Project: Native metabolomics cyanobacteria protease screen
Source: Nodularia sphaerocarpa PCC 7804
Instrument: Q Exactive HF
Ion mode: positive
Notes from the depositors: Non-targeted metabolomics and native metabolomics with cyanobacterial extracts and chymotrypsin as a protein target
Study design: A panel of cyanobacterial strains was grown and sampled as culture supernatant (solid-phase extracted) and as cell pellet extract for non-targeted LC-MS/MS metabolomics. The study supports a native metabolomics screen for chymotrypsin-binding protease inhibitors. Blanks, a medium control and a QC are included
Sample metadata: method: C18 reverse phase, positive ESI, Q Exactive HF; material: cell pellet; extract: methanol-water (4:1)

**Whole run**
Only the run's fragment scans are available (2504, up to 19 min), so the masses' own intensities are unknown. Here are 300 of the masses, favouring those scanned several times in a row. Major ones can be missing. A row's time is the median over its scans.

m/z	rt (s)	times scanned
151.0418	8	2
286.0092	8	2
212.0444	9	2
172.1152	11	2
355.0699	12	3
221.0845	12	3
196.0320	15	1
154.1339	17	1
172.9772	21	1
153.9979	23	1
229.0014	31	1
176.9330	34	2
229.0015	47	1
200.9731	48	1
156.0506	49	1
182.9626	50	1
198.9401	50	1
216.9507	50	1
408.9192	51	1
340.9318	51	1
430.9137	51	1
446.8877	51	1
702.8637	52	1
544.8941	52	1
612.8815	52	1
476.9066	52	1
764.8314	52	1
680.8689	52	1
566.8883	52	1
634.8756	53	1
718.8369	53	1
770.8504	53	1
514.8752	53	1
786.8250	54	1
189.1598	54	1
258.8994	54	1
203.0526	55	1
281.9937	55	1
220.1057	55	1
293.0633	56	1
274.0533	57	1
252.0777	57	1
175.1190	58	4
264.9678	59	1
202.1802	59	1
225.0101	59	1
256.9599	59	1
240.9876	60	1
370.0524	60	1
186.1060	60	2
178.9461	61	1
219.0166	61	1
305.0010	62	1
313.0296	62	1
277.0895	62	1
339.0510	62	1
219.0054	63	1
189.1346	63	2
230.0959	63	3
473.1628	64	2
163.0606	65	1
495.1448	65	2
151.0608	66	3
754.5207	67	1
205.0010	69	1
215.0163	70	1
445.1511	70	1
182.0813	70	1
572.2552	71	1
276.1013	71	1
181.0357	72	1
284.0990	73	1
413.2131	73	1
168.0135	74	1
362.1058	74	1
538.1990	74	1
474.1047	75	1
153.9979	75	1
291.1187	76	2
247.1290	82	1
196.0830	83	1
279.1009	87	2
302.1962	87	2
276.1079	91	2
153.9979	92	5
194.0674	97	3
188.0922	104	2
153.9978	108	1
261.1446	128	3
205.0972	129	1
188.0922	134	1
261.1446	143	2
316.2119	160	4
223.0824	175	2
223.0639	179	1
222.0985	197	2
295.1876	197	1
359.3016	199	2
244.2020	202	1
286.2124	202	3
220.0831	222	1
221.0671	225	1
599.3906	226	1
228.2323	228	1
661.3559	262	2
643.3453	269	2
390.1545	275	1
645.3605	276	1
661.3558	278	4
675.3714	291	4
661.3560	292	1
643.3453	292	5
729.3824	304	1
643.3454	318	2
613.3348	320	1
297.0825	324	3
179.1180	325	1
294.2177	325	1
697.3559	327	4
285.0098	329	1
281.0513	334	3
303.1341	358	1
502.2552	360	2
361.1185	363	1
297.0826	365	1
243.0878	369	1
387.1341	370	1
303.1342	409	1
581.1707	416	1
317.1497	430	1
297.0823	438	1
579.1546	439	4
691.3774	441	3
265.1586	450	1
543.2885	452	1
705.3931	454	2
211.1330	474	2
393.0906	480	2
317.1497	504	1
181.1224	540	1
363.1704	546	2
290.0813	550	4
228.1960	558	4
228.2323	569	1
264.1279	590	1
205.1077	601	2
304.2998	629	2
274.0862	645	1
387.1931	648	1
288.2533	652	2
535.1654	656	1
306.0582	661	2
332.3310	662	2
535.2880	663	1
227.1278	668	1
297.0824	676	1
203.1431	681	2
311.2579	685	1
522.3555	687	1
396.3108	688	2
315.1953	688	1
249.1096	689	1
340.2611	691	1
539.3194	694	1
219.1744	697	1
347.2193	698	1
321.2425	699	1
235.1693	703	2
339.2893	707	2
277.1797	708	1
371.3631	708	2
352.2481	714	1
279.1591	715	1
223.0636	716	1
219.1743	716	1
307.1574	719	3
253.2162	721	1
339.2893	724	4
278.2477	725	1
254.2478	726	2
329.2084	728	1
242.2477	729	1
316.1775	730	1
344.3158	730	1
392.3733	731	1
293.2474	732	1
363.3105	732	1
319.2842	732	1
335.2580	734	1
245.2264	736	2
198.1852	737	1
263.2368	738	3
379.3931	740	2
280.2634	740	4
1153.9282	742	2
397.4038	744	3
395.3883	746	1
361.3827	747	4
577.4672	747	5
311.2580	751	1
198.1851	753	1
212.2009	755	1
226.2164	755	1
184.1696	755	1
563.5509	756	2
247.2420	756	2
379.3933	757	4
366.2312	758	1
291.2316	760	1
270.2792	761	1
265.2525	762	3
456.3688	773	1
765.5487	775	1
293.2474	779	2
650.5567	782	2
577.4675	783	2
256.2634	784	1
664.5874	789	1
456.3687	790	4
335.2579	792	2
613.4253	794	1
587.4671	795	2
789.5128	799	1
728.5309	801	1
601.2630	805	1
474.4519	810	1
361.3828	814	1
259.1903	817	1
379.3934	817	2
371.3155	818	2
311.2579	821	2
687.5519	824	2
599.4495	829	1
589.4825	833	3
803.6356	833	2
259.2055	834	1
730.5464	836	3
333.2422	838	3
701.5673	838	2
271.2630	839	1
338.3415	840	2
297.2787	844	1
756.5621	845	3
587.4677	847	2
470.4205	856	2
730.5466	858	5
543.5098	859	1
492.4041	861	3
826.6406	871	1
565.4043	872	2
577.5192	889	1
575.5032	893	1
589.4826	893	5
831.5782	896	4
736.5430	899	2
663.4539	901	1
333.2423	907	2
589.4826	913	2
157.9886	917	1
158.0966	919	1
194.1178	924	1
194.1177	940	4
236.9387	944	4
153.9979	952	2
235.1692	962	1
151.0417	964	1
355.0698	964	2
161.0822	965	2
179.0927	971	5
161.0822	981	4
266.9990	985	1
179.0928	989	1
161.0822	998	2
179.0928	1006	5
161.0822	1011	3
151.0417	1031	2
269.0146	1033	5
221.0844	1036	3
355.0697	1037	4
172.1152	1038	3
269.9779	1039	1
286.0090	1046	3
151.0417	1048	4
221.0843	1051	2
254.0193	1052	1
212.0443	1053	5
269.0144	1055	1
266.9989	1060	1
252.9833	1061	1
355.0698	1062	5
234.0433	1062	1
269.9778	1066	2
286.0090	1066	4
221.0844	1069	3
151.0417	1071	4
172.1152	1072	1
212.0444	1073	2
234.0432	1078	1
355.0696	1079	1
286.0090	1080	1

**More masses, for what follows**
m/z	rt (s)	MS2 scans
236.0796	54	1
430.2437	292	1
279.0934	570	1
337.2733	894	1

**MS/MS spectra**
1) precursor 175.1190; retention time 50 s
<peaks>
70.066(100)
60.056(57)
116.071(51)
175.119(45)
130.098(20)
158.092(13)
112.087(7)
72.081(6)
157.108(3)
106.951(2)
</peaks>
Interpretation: Arginine, C6H14N4O2, [M+H]+, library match (level 2). SMILES NC(CCCNC(=N)N)C(=O)O Stereochemistry is not determined.
Fragment ions:
70.066 = C4H8N+
72.081 = C4H10N+
112.087 = C5H10N3+ (loss of CH5NO2)
116.071 = C5H10NO2+ (piece *CCCC(N)C(=O)O)
130.098 = C5H12N3O+ (loss of CH3NO)
157.108 = C6H13N4O+ (loss of H2O)
158.092 = C6H12N3O2+ (loss of NH3)
175.119 = C6H15N4O2+ (precursor)

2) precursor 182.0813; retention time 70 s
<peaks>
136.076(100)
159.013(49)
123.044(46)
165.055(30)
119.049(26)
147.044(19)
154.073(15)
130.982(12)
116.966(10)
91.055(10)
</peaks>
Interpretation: Likely Tyrosine, NC(Cc1ccc(O)cc1)C(=O)O (C9H11NO3, [M+H]+). Confidence 0.87. Class: Carboxylic acids and derivatives.
Fragment ions:
91.055 = C7H7+ benzyl/tropylium
119.049 = C8H7O+ (loss of CH5NO2)
123.044 = C7H7O2+ (loss of C2H5NO)
136.076 = C8H10NO+ tyrosine immonium
147.044 = C9H7O2+ (loss of H2O + NH3)
165.055 = C9H9O3+ (loss of NH3)
Structure candidates for C9H11NO3 [M+H]+, most likely first:
87% Tyrosine, NC(Cc1ccc(O)cc1)C(=O)O
13% something else

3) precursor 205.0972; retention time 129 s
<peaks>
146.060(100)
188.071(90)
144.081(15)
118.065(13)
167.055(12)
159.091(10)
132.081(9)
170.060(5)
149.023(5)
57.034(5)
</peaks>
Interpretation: Putatively Tryptophan (C11H12N2O2, [M+H]+): NC(Cc1c[nH]c2ccccc12)C(=O)O Could also be O=C(O)CNCc1c[nH]c2ccccc12. Belongs to Indoles and derivatives.
Fragment ions:
118.065 = C8H8N+ (loss of C3H5NO2)
132.081 = C9H10N+ (loss of C2H3NO2)
144.081 = C10H10N+ (loss of CH3NO2)
146.060 = C9H8NO+ (loss of C2H5NO)
159.091 = C10H11N2+ (loss of CH2O2)
170.060 = C11H8NO+ (loss of H2O + NH3)
188.071 = C11H10NO2+ (loss of NH3)

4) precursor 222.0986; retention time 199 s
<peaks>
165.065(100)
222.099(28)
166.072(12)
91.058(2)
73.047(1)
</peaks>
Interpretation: [M+H]+ of C9H11N5O2; best candidate, uncertain: Isosepiapterin, CCC(=O)C1=Nc2c([nH]c(N)nc2=O)NC1. Confidence 0.54.
Fragment ions:
165.065 = C6H7N5O+•
166.072 = C6H8N5O+ (loss of C3H4O)
222.099 = C9H12N5O2+ (precursor)
Structure candidates, most likely first:
54% Isosepiapterin, CCC(=O)C1=Nc2c([nH]c(N)nc2=O)NC1 as [M+H]+
3% Dihydrobiopterin, CC(O)C(O)C1=Nc2c([nH]c(N)nc2=O)NC1 as [M+H-H2O]+
43% something else

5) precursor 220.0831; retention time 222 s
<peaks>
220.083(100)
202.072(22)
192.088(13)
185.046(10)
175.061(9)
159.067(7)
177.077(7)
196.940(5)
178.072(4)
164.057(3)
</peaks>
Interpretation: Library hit: CCC(=O)c1cnc2[nH]c(N)nc(=O)c2n1; C9H9N5O2; [M+H]+.
Fragment ions:
159.067 = C8H7N4+ (loss of CH3NO2)
164.057 = C6H6N5O+ (piece *c1cnc2[nH]c(N)nc(=O)c2n1)
175.061 = C8H7N4O+ (loss of CH3NO)
177.077 = C8H9N4O+ (loss of HNCO)
178.072 = C7H8N5O+ (loss of C2H2O)
185.046 = C9H5N4O+ (loss of H2O + NH3)
192.088 = C8H10N5O+ (loss of CO)
202.072 = C9H8N5O+ (loss of H2O)
220.083 = C9H10N5O2+ (precursor)

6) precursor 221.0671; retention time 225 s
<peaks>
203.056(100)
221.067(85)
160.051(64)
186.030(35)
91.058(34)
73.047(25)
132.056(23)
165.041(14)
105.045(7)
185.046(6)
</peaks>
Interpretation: [M+H]+, C9H8N4O3, CCC(=O)c1cnc2[nH]c(=O)[nH]c(=O)c2n1, 6-propionylpteridine-2,4(1H,3H)-dione [level 2].
Fragment ions:
105.045 = C6H5N2+
132.056 = C7H6N3+ (loss of C2H3NO3)
160.051 = C8H6N3O+ (loss of CH3NO2)
165.041 = C6H5N4O2+ (piece *c1cnc2[nH]c(=O)[nH]c(=O)c2n1)
185.046 = C9H5N4O+ (loss of 2 H2O)
203.056 = C9H7N4O2+ (loss of H2O)
221.067 = C9H9N4O3+ (precursor)

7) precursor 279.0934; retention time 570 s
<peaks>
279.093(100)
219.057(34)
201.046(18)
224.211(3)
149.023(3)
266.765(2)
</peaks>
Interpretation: Best structure, with high confidence: Triphenylphosphine oxide, O=P(c1ccccc1)(c1ccccc1)c1ccccc1 (C18H15OP, [M+H]+).

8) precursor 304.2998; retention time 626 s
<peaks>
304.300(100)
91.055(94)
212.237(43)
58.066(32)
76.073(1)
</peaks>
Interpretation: [M]+ of C21H38N: Benzododecinium, CCCCCCCCCCCC[N+](C)(C)Cc1ccccc1, or an isomer much like it. Confidence 0.97. Class: Benzene and substituted derivatives.
Fragment ions:
58.066 = C3H8N+
91.055 = C7H7+
212.237 = C14H30N+ (loss of C7H8)
304.300 = C21H38N+ (precursor)

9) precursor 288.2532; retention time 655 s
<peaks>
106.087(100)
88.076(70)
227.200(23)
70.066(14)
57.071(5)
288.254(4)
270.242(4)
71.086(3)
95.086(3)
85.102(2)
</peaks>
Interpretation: C16H33NO3, seen as [M+H]+. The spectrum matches Lauryl diethanolamide, CCCCCCCCCCCC(=O)N(CCO)CCO (MSI level 2). Branching and double-bond position are not determined by this spectrum. Compound class: Lipids and lipid-like molecules / Fatty Acyls.
Fragment ions:
57.071 = C4H9+
70.066 = C4H8N+
71.086 = C5H11+
85.102 = C6H13+
88.076 = C4H10NO+
95.086 = C7H11+
106.087 = C4H12NO2+
227.200 = C14H27O2+ (loss of C2H7NO)
288.254 = C16H34NO3+ (precursor)

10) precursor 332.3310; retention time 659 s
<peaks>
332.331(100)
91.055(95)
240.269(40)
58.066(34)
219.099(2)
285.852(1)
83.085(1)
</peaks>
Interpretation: [M]+ of C23H42N: Benzyl-dimethyl-tetradecylammonium, CCCCCCCCCCCCCC[N+](C)(C)Cc1ccccc1, or an isomer much like it. Confidence 0.97. Class: Benzene and substituted derivatives.
Fragment ions:
58.066 = C3H8N+
91.055 = C7H7+
240.269 = C16H34N+ (loss of C7H8)
332.331 = C23H42N+ (precursor)

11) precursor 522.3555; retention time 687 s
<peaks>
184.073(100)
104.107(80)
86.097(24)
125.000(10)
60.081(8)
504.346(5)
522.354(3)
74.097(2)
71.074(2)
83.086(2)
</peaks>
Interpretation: Level 3: LPC 18:1 | C26H52NO7P | [M+H]+.
Fragment ions:
60.081 = C3H10N+
86.097 = C5H12N+
104.107 = C5H14NO+
125.000 = C2H6O4P+
184.073 = C5H15NO4P+
504.346 = C26H51NO6P+ (loss of H2O)
522.354 = C26H53NO7P+ (precursor)

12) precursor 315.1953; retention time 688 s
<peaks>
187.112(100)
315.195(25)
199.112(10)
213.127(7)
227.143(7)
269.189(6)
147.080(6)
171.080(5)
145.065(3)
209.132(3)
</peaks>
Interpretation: Level 2: 1,4a-dimethyl-9-oxo-7-propan-2-yl-3,4,10,10a-tetrahydro-2H-phenanthrene-1-carboxylic acid | C20H26O3 | [M+H]+ | CC(C)c1ccc2c(c1)C(=O)CC1C(C)(C(=O)O)CCCC21C. Class: Prenol lipids.
Fragment ions:
145.065 = C10H9O+
147.080 = C10H11O+
171.080 = C12H11O+
187.112 = C13H15O+
199.112 = C14H15O+
209.132 = C16H17+
227.143 = C16H19O+ (loss of C4H8O2)
315.195 = C20H27O3+ (precursor)

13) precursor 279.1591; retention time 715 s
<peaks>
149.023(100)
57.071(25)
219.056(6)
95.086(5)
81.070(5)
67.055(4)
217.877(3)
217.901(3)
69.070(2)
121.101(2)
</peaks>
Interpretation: Likely Dibutyl phthalate, CCCCOC(=O)c1ccccc1C(=O)OCCCC or a close isomer (C16H22O4, [M+H]+). Confidence 0.80. Class: Benzene and substituted derivatives.
Fragment ions:
57.071 = C4H9+
67.055 = C5H7+
81.070 = C6H9+
95.086 = C7H11+
149.023 = C8H5O3+

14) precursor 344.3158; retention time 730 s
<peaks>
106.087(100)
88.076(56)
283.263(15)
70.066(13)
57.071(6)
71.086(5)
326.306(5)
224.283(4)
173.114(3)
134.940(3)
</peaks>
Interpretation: Likely N,N-bis(2-hydroxyethyl)hexadecanamide, CCCCCCCCCCCCCCCC(=O)N(CCO)CCO or a close isomer (C20H41NO3, [M+H]+). Confidence 0.77. Class: Fatty Acyls.
Fragment ions:
57.071 = C4H9+
70.066 = C4H8N+
71.086 = C5H11+
88.076 = C4H10NO+
106.087 = C4H12NO2+
283.263 = C18H35O2+ (loss of C2H7NO)
326.306 = C20H40NO2+ (loss of H2O)

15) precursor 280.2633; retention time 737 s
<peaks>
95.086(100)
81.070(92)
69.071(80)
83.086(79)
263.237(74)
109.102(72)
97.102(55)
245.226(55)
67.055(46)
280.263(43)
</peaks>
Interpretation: Tentatively the lipid FA 18:2 amide (C18H33NO, [M+H]+). Confidence 0.66.
Fragment ions:
67.055 = C5H7+
69.071 = C5H9+
81.070 = C6H9+
83.086 = C6H11+
95.086 = C7H11+
97.102 = C7H13+
109.102 = C8H13+
245.226 = C18H29+ (loss of H2O + NH3)
263.237 = C18H31O+ (loss of NH3)
280.263 = C18H34NO+ (precursor)

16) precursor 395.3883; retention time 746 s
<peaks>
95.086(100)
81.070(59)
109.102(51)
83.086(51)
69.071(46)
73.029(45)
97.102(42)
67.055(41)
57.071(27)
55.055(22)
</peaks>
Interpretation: Tentatively the lipid FA 26:1 (C26H50O2, [M+H]+). Confidence 0.69.
Fragment ions:
55.055 = C4H7+
57.071 = C4H9+
67.055 = C5H7+
69.071 = C5H9+
73.029 = C3H5O2+
81.070 = C6H9+
83.086 = C6H11+
95.086 = C7H11+
97.102 = C7H13+
109.102 = C8H13+

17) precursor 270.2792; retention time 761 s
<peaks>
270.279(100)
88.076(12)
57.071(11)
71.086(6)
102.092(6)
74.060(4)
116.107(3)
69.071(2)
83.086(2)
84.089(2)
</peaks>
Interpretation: Tentatively Heptadecanamide, CCCCCCCCCCCCCCCCC(N)=O or a related isomer (C17H35NO, [M+H]+). Confidence 0.59. Class: Fatty Acyls.
Fragment ions:
57.071 = C4H9+
69.071 = C5H9+
71.086 = C5H11+
74.060 = C3H8NO+
83.086 = C6H11+
88.076 = C4H10NO+
102.092 = C5H12NO+
116.107 = C6H14NO+
270.279 = C17H36NO+ (precursor)

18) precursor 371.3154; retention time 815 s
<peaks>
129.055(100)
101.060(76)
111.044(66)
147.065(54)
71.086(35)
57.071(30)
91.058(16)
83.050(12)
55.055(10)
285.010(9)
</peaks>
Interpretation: Putatively Di(2-ethylhexyl) adipate (C22H42O4, [M+H]+): C(CC)CC(CC)COC(=O)CCCCC(=O)OCC(CC)CCCC. Class: Lipids and lipid-like molecules > Fatty Acyls.
Fragment ions:
55.055 = C4H7+
57.071 = C4H9+ (piece *CCCC)
71.086 = C5H11+
83.050 = C5H7O+
101.060 = C5H9O2+
111.044 = C6H7O2+
129.055 = C6H9O3+
147.065 = C6H11O4+

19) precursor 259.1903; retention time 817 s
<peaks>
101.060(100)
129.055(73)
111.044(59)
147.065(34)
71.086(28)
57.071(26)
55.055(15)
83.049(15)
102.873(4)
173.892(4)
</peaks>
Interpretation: Likely Mono(2-ethylhexyl) adipate, CCCCC(CC)COC(=O)CCCCC(=O)O or a close isomer (C14H26O4, [M+H]+). Confidence 0.83. Class: Fatty Acyls.
Fragment ions:
55.055 = C4H7+
57.071 = C4H9+
71.086 = C5H11+
83.049 = C5H7O+
101.060 = C5H9O2+
111.044 = C6H7O2+
129.055 = C6H9O3+
147.065 = C6H11O4+
Structure candidates for C14H26O4 [M+H]+, most likely first:
40% Mono(2-ethylhexyl) adipate, CCCCC(CC)COC(=O)CCCCC(=O)O
4% Diisobutyl adipate, CC(C)COC(=O)CCCCC(=O)OCC(C)C
56% something else

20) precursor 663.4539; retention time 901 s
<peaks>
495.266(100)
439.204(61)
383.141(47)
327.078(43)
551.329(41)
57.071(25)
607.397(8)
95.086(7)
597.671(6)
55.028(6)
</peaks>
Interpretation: Likely Tris(2,4-di-tert-butylphenyl)phosphate, CC(C)(C)c1ccc(OP(=O)(Oc2ccc(C(C)(C)C)cc2C(C)(C)C)Oc2ccc(C(C)(C)C)cc2C(C)(C)C)c(C(C)(C)C)c1 or a close isomer (C42H63O4P, [M+H]+). Confidence 0.79. Class: Organic phosphoric acids and derivatives.
Fragment ions:
57.071 = C4H9+
95.086 = C7H11+
327.078 = C18H16O4P+
383.141 = C22H24O4P+
439.204 = C26H32O4P+
495.266 = C30H40O4P+
551.329 = C34H48O4P+
Structure candidates for C42H63O4P [M+H]+, most likely first:
49% Tris(2,4-di-tert-butylphenyl)phosphate, CC(C)(C)c1ccc(OP(=O)(Oc2ccc(C(C)(C)C)cc2C(C)(C)C)Oc2ccc(C(C)(C)C)cc2C(C)(C)C)c(C(C)(C)C)c1
5% tris(3,5-ditert-butylphenyl) phosphate, CC(C)(C)c1cc(OP(=O)(Oc2cc(C(C)(C)C)cc(C(C)(C)C)c2)Oc2cc(C(C)(C)C)cc(C(C)(C)C)c2)cc(C(C)(C)C)c1
5% tris[2-(2,4,4-trimethylpentan-2-yl)phenyl] phosphate, CC(C)(C)CC(C)(C)c1ccccc1OP(=O)(Oc1ccccc1C(C)(C)CC(C)(C)C)Oc1ccccc1C(C)(C)CC(C)(C)C
41% something else

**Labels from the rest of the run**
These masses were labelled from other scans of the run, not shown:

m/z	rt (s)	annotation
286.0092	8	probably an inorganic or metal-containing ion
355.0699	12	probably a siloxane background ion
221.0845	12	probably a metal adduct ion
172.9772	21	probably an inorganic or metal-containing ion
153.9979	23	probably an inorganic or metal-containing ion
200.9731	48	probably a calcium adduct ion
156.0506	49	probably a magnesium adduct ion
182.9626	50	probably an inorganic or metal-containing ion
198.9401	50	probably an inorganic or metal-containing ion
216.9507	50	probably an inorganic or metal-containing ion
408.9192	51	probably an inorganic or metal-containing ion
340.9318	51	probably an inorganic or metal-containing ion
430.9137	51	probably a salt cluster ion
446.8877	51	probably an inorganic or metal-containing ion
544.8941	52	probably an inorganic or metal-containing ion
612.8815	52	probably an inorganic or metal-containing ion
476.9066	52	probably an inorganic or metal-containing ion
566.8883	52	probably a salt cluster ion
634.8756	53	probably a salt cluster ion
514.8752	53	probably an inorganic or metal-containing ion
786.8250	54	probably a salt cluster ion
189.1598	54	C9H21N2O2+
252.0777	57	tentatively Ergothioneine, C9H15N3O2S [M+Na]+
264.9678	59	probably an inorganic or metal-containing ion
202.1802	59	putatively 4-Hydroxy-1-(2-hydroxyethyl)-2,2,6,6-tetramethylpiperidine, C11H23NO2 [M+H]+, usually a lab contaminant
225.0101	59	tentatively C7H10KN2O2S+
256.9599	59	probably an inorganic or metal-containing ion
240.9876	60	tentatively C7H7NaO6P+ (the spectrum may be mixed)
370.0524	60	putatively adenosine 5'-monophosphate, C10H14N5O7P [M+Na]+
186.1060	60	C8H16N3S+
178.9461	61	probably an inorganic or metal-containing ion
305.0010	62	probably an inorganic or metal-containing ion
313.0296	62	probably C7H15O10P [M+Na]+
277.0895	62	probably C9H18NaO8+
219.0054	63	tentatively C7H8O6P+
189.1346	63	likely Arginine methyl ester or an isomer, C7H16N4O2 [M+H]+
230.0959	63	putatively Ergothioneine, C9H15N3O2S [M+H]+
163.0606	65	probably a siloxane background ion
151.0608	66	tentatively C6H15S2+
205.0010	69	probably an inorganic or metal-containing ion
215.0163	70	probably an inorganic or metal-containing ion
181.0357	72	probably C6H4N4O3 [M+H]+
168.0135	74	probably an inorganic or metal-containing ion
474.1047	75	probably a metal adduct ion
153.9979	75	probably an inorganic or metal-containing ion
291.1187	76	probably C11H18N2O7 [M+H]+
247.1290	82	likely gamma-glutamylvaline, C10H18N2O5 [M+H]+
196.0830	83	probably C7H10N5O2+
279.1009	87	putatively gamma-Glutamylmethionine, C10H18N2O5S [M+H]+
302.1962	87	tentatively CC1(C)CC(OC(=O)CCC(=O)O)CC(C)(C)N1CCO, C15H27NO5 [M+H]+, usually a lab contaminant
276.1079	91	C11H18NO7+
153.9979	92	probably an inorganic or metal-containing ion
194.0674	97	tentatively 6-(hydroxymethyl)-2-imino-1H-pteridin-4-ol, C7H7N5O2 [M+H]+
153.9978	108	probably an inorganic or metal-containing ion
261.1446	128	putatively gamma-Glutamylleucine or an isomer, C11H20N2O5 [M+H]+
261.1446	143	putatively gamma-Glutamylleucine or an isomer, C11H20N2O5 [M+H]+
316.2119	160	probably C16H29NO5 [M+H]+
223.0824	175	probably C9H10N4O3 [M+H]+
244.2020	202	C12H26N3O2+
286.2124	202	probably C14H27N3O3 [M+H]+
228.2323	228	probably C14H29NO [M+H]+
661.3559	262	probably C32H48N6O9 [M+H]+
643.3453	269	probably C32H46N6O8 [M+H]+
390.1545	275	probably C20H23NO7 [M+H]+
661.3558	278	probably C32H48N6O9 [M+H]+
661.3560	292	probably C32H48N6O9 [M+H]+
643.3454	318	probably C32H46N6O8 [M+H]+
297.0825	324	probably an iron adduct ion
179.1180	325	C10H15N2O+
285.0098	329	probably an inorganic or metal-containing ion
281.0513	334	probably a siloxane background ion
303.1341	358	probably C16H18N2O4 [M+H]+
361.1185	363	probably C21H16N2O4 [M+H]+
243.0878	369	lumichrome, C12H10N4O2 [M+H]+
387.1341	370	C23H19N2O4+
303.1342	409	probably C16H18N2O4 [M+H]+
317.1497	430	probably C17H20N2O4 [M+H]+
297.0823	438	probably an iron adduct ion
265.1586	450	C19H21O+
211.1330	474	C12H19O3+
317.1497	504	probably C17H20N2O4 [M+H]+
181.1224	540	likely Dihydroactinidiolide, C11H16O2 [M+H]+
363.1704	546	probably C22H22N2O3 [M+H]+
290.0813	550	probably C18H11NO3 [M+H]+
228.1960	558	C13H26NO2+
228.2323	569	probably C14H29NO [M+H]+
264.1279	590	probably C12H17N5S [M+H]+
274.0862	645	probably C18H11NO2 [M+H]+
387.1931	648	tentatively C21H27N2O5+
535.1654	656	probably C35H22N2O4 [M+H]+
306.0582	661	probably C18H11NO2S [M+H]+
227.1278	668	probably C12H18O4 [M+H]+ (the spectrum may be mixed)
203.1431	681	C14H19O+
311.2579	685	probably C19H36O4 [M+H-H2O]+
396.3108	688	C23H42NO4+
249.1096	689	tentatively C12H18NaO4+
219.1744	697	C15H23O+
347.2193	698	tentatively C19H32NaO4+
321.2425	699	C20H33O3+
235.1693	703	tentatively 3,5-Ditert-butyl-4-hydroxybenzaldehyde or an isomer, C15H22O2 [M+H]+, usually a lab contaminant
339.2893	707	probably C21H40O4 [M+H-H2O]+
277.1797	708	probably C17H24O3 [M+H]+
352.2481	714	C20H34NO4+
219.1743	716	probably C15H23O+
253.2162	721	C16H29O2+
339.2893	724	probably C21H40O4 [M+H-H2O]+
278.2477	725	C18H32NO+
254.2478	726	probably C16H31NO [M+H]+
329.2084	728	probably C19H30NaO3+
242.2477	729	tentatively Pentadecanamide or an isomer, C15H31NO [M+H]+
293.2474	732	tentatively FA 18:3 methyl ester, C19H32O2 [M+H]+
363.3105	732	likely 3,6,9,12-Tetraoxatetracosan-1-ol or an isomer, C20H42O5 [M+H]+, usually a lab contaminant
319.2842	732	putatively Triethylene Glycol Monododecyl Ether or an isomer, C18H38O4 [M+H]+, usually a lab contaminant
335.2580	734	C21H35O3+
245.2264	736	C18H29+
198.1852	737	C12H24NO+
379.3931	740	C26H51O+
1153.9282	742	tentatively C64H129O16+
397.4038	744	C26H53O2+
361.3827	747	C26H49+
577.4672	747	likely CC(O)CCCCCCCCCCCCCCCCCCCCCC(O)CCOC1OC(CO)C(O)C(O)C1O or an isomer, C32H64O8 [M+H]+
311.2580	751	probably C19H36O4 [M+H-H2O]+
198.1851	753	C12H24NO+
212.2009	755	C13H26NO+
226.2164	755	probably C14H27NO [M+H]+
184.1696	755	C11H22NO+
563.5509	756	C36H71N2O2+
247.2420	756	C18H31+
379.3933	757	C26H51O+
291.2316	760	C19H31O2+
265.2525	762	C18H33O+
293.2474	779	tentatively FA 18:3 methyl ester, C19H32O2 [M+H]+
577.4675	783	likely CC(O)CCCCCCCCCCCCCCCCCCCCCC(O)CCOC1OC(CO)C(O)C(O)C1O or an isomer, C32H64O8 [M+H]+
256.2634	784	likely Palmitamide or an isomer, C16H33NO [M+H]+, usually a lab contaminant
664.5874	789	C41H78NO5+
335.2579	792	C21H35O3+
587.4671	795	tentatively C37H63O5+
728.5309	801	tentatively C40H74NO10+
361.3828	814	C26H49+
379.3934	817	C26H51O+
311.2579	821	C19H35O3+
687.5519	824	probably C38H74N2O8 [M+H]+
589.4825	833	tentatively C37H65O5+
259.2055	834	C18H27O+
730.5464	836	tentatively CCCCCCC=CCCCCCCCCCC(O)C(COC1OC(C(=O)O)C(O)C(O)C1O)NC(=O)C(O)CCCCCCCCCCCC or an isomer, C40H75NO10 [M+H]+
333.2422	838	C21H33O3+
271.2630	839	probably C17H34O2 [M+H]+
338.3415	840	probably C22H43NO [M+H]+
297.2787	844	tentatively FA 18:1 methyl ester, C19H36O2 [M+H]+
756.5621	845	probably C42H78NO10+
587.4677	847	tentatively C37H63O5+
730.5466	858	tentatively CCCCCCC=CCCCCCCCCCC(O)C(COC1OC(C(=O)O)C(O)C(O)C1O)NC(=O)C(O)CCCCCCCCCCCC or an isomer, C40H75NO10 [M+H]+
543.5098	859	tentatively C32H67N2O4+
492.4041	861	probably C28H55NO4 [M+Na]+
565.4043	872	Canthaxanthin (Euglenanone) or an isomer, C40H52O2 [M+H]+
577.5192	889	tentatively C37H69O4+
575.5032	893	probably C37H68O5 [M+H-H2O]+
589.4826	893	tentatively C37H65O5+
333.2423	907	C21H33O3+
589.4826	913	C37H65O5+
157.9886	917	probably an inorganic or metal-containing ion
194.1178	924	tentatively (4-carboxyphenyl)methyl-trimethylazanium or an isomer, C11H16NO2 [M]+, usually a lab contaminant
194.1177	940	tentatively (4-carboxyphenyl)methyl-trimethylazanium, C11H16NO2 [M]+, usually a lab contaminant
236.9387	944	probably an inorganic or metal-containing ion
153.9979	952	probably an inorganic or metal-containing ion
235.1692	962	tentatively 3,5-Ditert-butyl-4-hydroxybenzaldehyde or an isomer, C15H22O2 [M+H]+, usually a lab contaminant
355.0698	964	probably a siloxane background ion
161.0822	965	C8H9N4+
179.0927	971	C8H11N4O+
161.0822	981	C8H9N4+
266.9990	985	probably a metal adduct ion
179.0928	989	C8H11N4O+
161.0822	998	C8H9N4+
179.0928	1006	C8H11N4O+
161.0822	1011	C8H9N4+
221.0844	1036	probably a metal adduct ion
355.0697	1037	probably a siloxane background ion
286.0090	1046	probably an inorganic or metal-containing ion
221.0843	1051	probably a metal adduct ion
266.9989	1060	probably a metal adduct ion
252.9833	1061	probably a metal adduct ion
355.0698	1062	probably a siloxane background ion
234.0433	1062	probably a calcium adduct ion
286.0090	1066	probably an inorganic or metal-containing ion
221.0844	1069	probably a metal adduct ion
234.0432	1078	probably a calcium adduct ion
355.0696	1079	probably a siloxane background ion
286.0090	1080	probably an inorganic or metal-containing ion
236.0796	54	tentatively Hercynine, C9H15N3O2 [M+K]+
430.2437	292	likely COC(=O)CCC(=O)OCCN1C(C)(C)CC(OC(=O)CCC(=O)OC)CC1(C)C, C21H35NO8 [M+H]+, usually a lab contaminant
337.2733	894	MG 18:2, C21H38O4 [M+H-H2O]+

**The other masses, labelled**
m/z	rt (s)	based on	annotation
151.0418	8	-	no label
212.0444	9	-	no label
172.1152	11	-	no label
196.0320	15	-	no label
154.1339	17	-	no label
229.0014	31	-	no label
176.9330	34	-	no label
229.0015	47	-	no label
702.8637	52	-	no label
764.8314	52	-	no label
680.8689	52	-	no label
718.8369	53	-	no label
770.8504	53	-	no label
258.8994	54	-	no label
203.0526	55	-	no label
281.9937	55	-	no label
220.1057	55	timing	probably [M+Na]+ of the molecule that gives 236.0796 (tentatively Hercynine)
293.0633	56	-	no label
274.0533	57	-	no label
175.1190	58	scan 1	putatively Arginine, C6H14N4O2 [M+H]+
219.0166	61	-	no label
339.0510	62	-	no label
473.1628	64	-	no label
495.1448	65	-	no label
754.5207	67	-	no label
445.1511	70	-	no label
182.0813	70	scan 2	likely Tyrosine, C9H11NO3 [M+H]+
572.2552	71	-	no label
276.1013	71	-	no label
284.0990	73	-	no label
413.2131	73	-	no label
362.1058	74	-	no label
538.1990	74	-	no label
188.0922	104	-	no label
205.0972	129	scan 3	putatively Tryptophan or an isomer, C11H12N2O2 [M+H]+
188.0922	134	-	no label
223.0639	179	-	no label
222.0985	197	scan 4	tentatively Isosepiapterin, C9H11N5O2 [M+H]+
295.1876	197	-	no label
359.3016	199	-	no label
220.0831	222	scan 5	putatively CCC(=O)c1cnc2[nH]c(N)nc(=O)c2n1, C9H9N5O2 [M+H]+
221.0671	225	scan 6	putatively 6-propionylpteridine-2,4(1H,3H)-dione, C9H8N4O3 [M+H]+
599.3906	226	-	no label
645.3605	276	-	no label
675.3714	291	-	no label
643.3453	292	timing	probably [M+H-H2O]+ of the molecule that gives 661.3560 (C32H48N6O9)
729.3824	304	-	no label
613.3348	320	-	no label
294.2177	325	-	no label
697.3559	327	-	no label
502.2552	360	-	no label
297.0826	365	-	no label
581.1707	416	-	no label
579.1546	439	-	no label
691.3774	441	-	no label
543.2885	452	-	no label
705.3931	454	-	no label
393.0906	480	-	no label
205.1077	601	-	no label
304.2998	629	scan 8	Benzododecinium or an isomer, C21H38N [M]+, usually a lab contaminant
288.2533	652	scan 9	putatively Lauryl diethanolamide or an isomer, C16H33NO3 [M+H]+, usually a lab contaminant
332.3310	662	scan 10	Benzyl-dimethyl-tetradecylammonium or an isomer, C23H42N [M]+, usually a lab contaminant
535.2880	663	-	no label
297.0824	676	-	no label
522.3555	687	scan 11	LPC 18:1, C26H52NO7P [M+H]+
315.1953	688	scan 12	putatively 1,4a-dimethyl-9-oxo-7-propan-2-yl-3,4,10,10a-tetrahydro-2H-phenanthrene-1-carboxylic acid, C20H26O3 [M+H]+
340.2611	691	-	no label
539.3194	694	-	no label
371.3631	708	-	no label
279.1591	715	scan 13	likely Dibutyl phthalate or an isomer, C16H22O4 [M+H]+, usually a lab contaminant
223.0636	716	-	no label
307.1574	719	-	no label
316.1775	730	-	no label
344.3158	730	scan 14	likely N,N-bis(2-hydroxyethyl)hexadecanamide or an isomer, C20H41NO3 [M+H]+, usually a lab contaminant
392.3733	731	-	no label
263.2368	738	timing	probably [M+H-NH3]+ of the molecule that gives 280.2634 (tentatively FA 18:2 amide)
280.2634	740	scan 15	tentatively FA 18:2 amide, C18H33NO [M+H]+
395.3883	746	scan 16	tentatively FA 26:1, C26H50O2 [M+H]+
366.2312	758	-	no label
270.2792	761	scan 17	tentatively Heptadecanamide or an isomer, C17H35NO [M+H]+, usually a lab contaminant
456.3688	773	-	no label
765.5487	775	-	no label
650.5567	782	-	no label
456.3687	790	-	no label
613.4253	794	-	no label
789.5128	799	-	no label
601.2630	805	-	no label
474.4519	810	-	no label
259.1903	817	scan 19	likely Mono(2-ethylhexyl) adipate or an isomer, C14H26O4 [M+H]+, usually a lab contaminant
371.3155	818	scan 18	putatively Di(2-ethylhexyl) adipate, C22H42O4 [M+H]+, usually a lab contaminant
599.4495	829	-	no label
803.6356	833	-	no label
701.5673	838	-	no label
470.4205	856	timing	probably [M+H]+ of the molecule that gives 492.4041 (C28H55NO4)
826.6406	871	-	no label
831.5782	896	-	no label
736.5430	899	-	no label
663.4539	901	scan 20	likely Tris(2,4-di-tert-butylphenyl)phosphate or an isomer, C42H63O4P [M+H]+, usually a lab contaminant
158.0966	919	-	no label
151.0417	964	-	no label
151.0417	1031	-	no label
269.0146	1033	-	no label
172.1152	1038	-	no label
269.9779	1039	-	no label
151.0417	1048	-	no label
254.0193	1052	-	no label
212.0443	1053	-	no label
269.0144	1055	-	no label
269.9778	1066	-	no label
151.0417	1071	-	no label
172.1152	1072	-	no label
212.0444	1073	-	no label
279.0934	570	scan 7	likely Triphenylphosphine oxide, C18H15OP [M+H]+, usually a lab contaminant

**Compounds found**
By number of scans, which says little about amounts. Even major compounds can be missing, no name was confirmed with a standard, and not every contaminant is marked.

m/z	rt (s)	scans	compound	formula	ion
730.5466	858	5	tentatively CCCCCCC=CCCCCCCCCCC(O)C(COC1OC(C(=O)O)C(O)C(O)C1O)NC(=O)C(O)CCCCCCCCCCCC or an isomer	C40H75NO10	[M+H]+
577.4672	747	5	likely CC(O)CCCCCCCCCCCCCCCCCCCCCC(O)CCOC1OC(CO)C(O)C(O)C1O or an isomer	C32H64O8	[M+H]+
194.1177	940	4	tentatively (4-carboxyphenyl)methyl-trimethylazanium, usually a lab contaminant	C11H16NO2	[M]+
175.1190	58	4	putatively Arginine	C6H14N4O2	[M+H]+
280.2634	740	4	tentatively FA 18:2 amide	C18H33NO	[M+H]+
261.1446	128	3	putatively gamma-Glutamylleucine or an isomer	C11H20N2O5	[M+H]+
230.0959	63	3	putatively Ergothioneine	C9H15N3O2S	[M+H]+
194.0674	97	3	tentatively 6-(hydroxymethyl)-2-imino-1H-pteridin-4-ol	C7H7N5O2	[M+H]+
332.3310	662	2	Benzyl-dimethyl-tetradecylammonium or an isomer, usually a lab contaminant	C23H42N	[M]+
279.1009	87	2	putatively gamma-Glutamylmethionine	C10H18N2O5S	[M+H]+
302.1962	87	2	tentatively CC1(C)CC(OC(=O)CCC(=O)O)CC(C)(C)N1CCO, usually a lab contaminant	C15H27NO5	[M+H]+
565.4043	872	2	Canthaxanthin (Euglenanone) or an isomer	C40H52O2	[M+H]+
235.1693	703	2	tentatively 3,5-Ditert-butyl-4-hydroxybenzaldehyde or an isomer, usually a lab contaminant	C15H22O2	[M+H]+
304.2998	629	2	Benzododecinium or an isomer, usually a lab contaminant	C21H38N	[M]+
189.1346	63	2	likely Arginine methyl ester or an isomer	C7H16N4O2	[M+H]+
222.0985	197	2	tentatively Isosepiapterin	C9H11N5O2	[M+H]+
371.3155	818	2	putatively Di(2-ethylhexyl) adipate, usually a lab contaminant	C22H42O4	[M+H]+
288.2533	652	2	putatively Lauryl diethanolamide or an isomer, usually a lab contaminant	C16H33NO3	[M+H]+
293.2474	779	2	tentatively FA 18:3 methyl ester	C19H32O2	[M+H]+
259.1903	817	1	likely Mono(2-ethylhexyl) adipate or an isomer, usually a lab contaminant	C14H26O4	[M+H]+
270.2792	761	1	tentatively Heptadecanamide or an isomer, usually a lab contaminant	C17H35NO	[M+H]+
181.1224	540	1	likely Dihydroactinidiolide	C11H16O2	[M+H]+
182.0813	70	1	likely Tyrosine	C9H11NO3	[M+H]+
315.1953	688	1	putatively 1,4a-dimethyl-9-oxo-7-propan-2-yl-3,4,10,10a-tetrahydro-2H-phenanthrene-1-carboxylic acid	C20H26O3	[M+H]+
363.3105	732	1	likely 3,6,9,12-Tetraoxatetracosan-1-ol or an isomer, usually a lab contaminant	C20H42O5	[M+H]+
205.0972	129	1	putatively Tryptophan or an isomer	C11H12N2O2	[M+H]+
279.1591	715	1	likely Dibutyl phthalate or an isomer, usually a lab contaminant	C16H22O4	[M+H]+
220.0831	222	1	putatively CCC(=O)c1cnc2[nH]c(N)nc(=O)c2n1	C9H9N5O2	[M+H]+
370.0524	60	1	putatively adenosine 5'-monophosphate	C10H14N5O7P	[M+Na]+
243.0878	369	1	lumichrome	C12H10N4O2	[M+H]+
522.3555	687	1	LPC 18:1	C26H52NO7P	[M+H]+
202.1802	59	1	putatively 4-Hydroxy-1-(2-hydroxyethyl)-2,2,6,6-tetramethylpiperidine, usually a lab contaminant	C11H23NO2	[M+H]+
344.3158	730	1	likely N,N-bis(2-hydroxyethyl)hexadecanamide or an isomer, usually a lab contaminant	C20H41NO3	[M+H]+
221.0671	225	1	putatively 6-propionylpteridine-2,4(1H,3H)-dione	C9H8N4O3	[M+H]+
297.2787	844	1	tentatively FA 18:1 methyl ester	C19H36O2	[M+H]+
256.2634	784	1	likely Palmitamide or an isomer, usually a lab contaminant	C16H33NO	[M+H]+
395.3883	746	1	tentatively FA 26:1	C26H50O2	[M+H]+
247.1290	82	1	likely gamma-glutamylvaline	C10H18N2O5	[M+H]+
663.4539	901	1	likely Tris(2,4-di-tert-butylphenyl)phosphate or an isomer, usually a lab contaminant	C42H63O4P	[M+H]+
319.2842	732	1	putatively Triethylene Glycol Monododecyl Ether or an isomer, usually a lab contaminant	C18H38O4	[M+H]+
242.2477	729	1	tentatively Pentadecanamide or an isomer	C15H31NO	[M+H]+
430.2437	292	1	likely COC(=O)CCC(=O)OCCN1C(C)(C)CC(OC(=O)CCC(=O)OC)CC1(C)C, usually a lab contaminant	C21H35NO8	[M+H]+
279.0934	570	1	likely Triphenylphosphine oxide, usually a lab contaminant	C18H15OP	[M+H]+
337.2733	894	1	MG 18:2	C21H38O4	[M+H-H2O]+
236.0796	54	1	tentatively Hercynine	C9H15N3O2	[M+K]+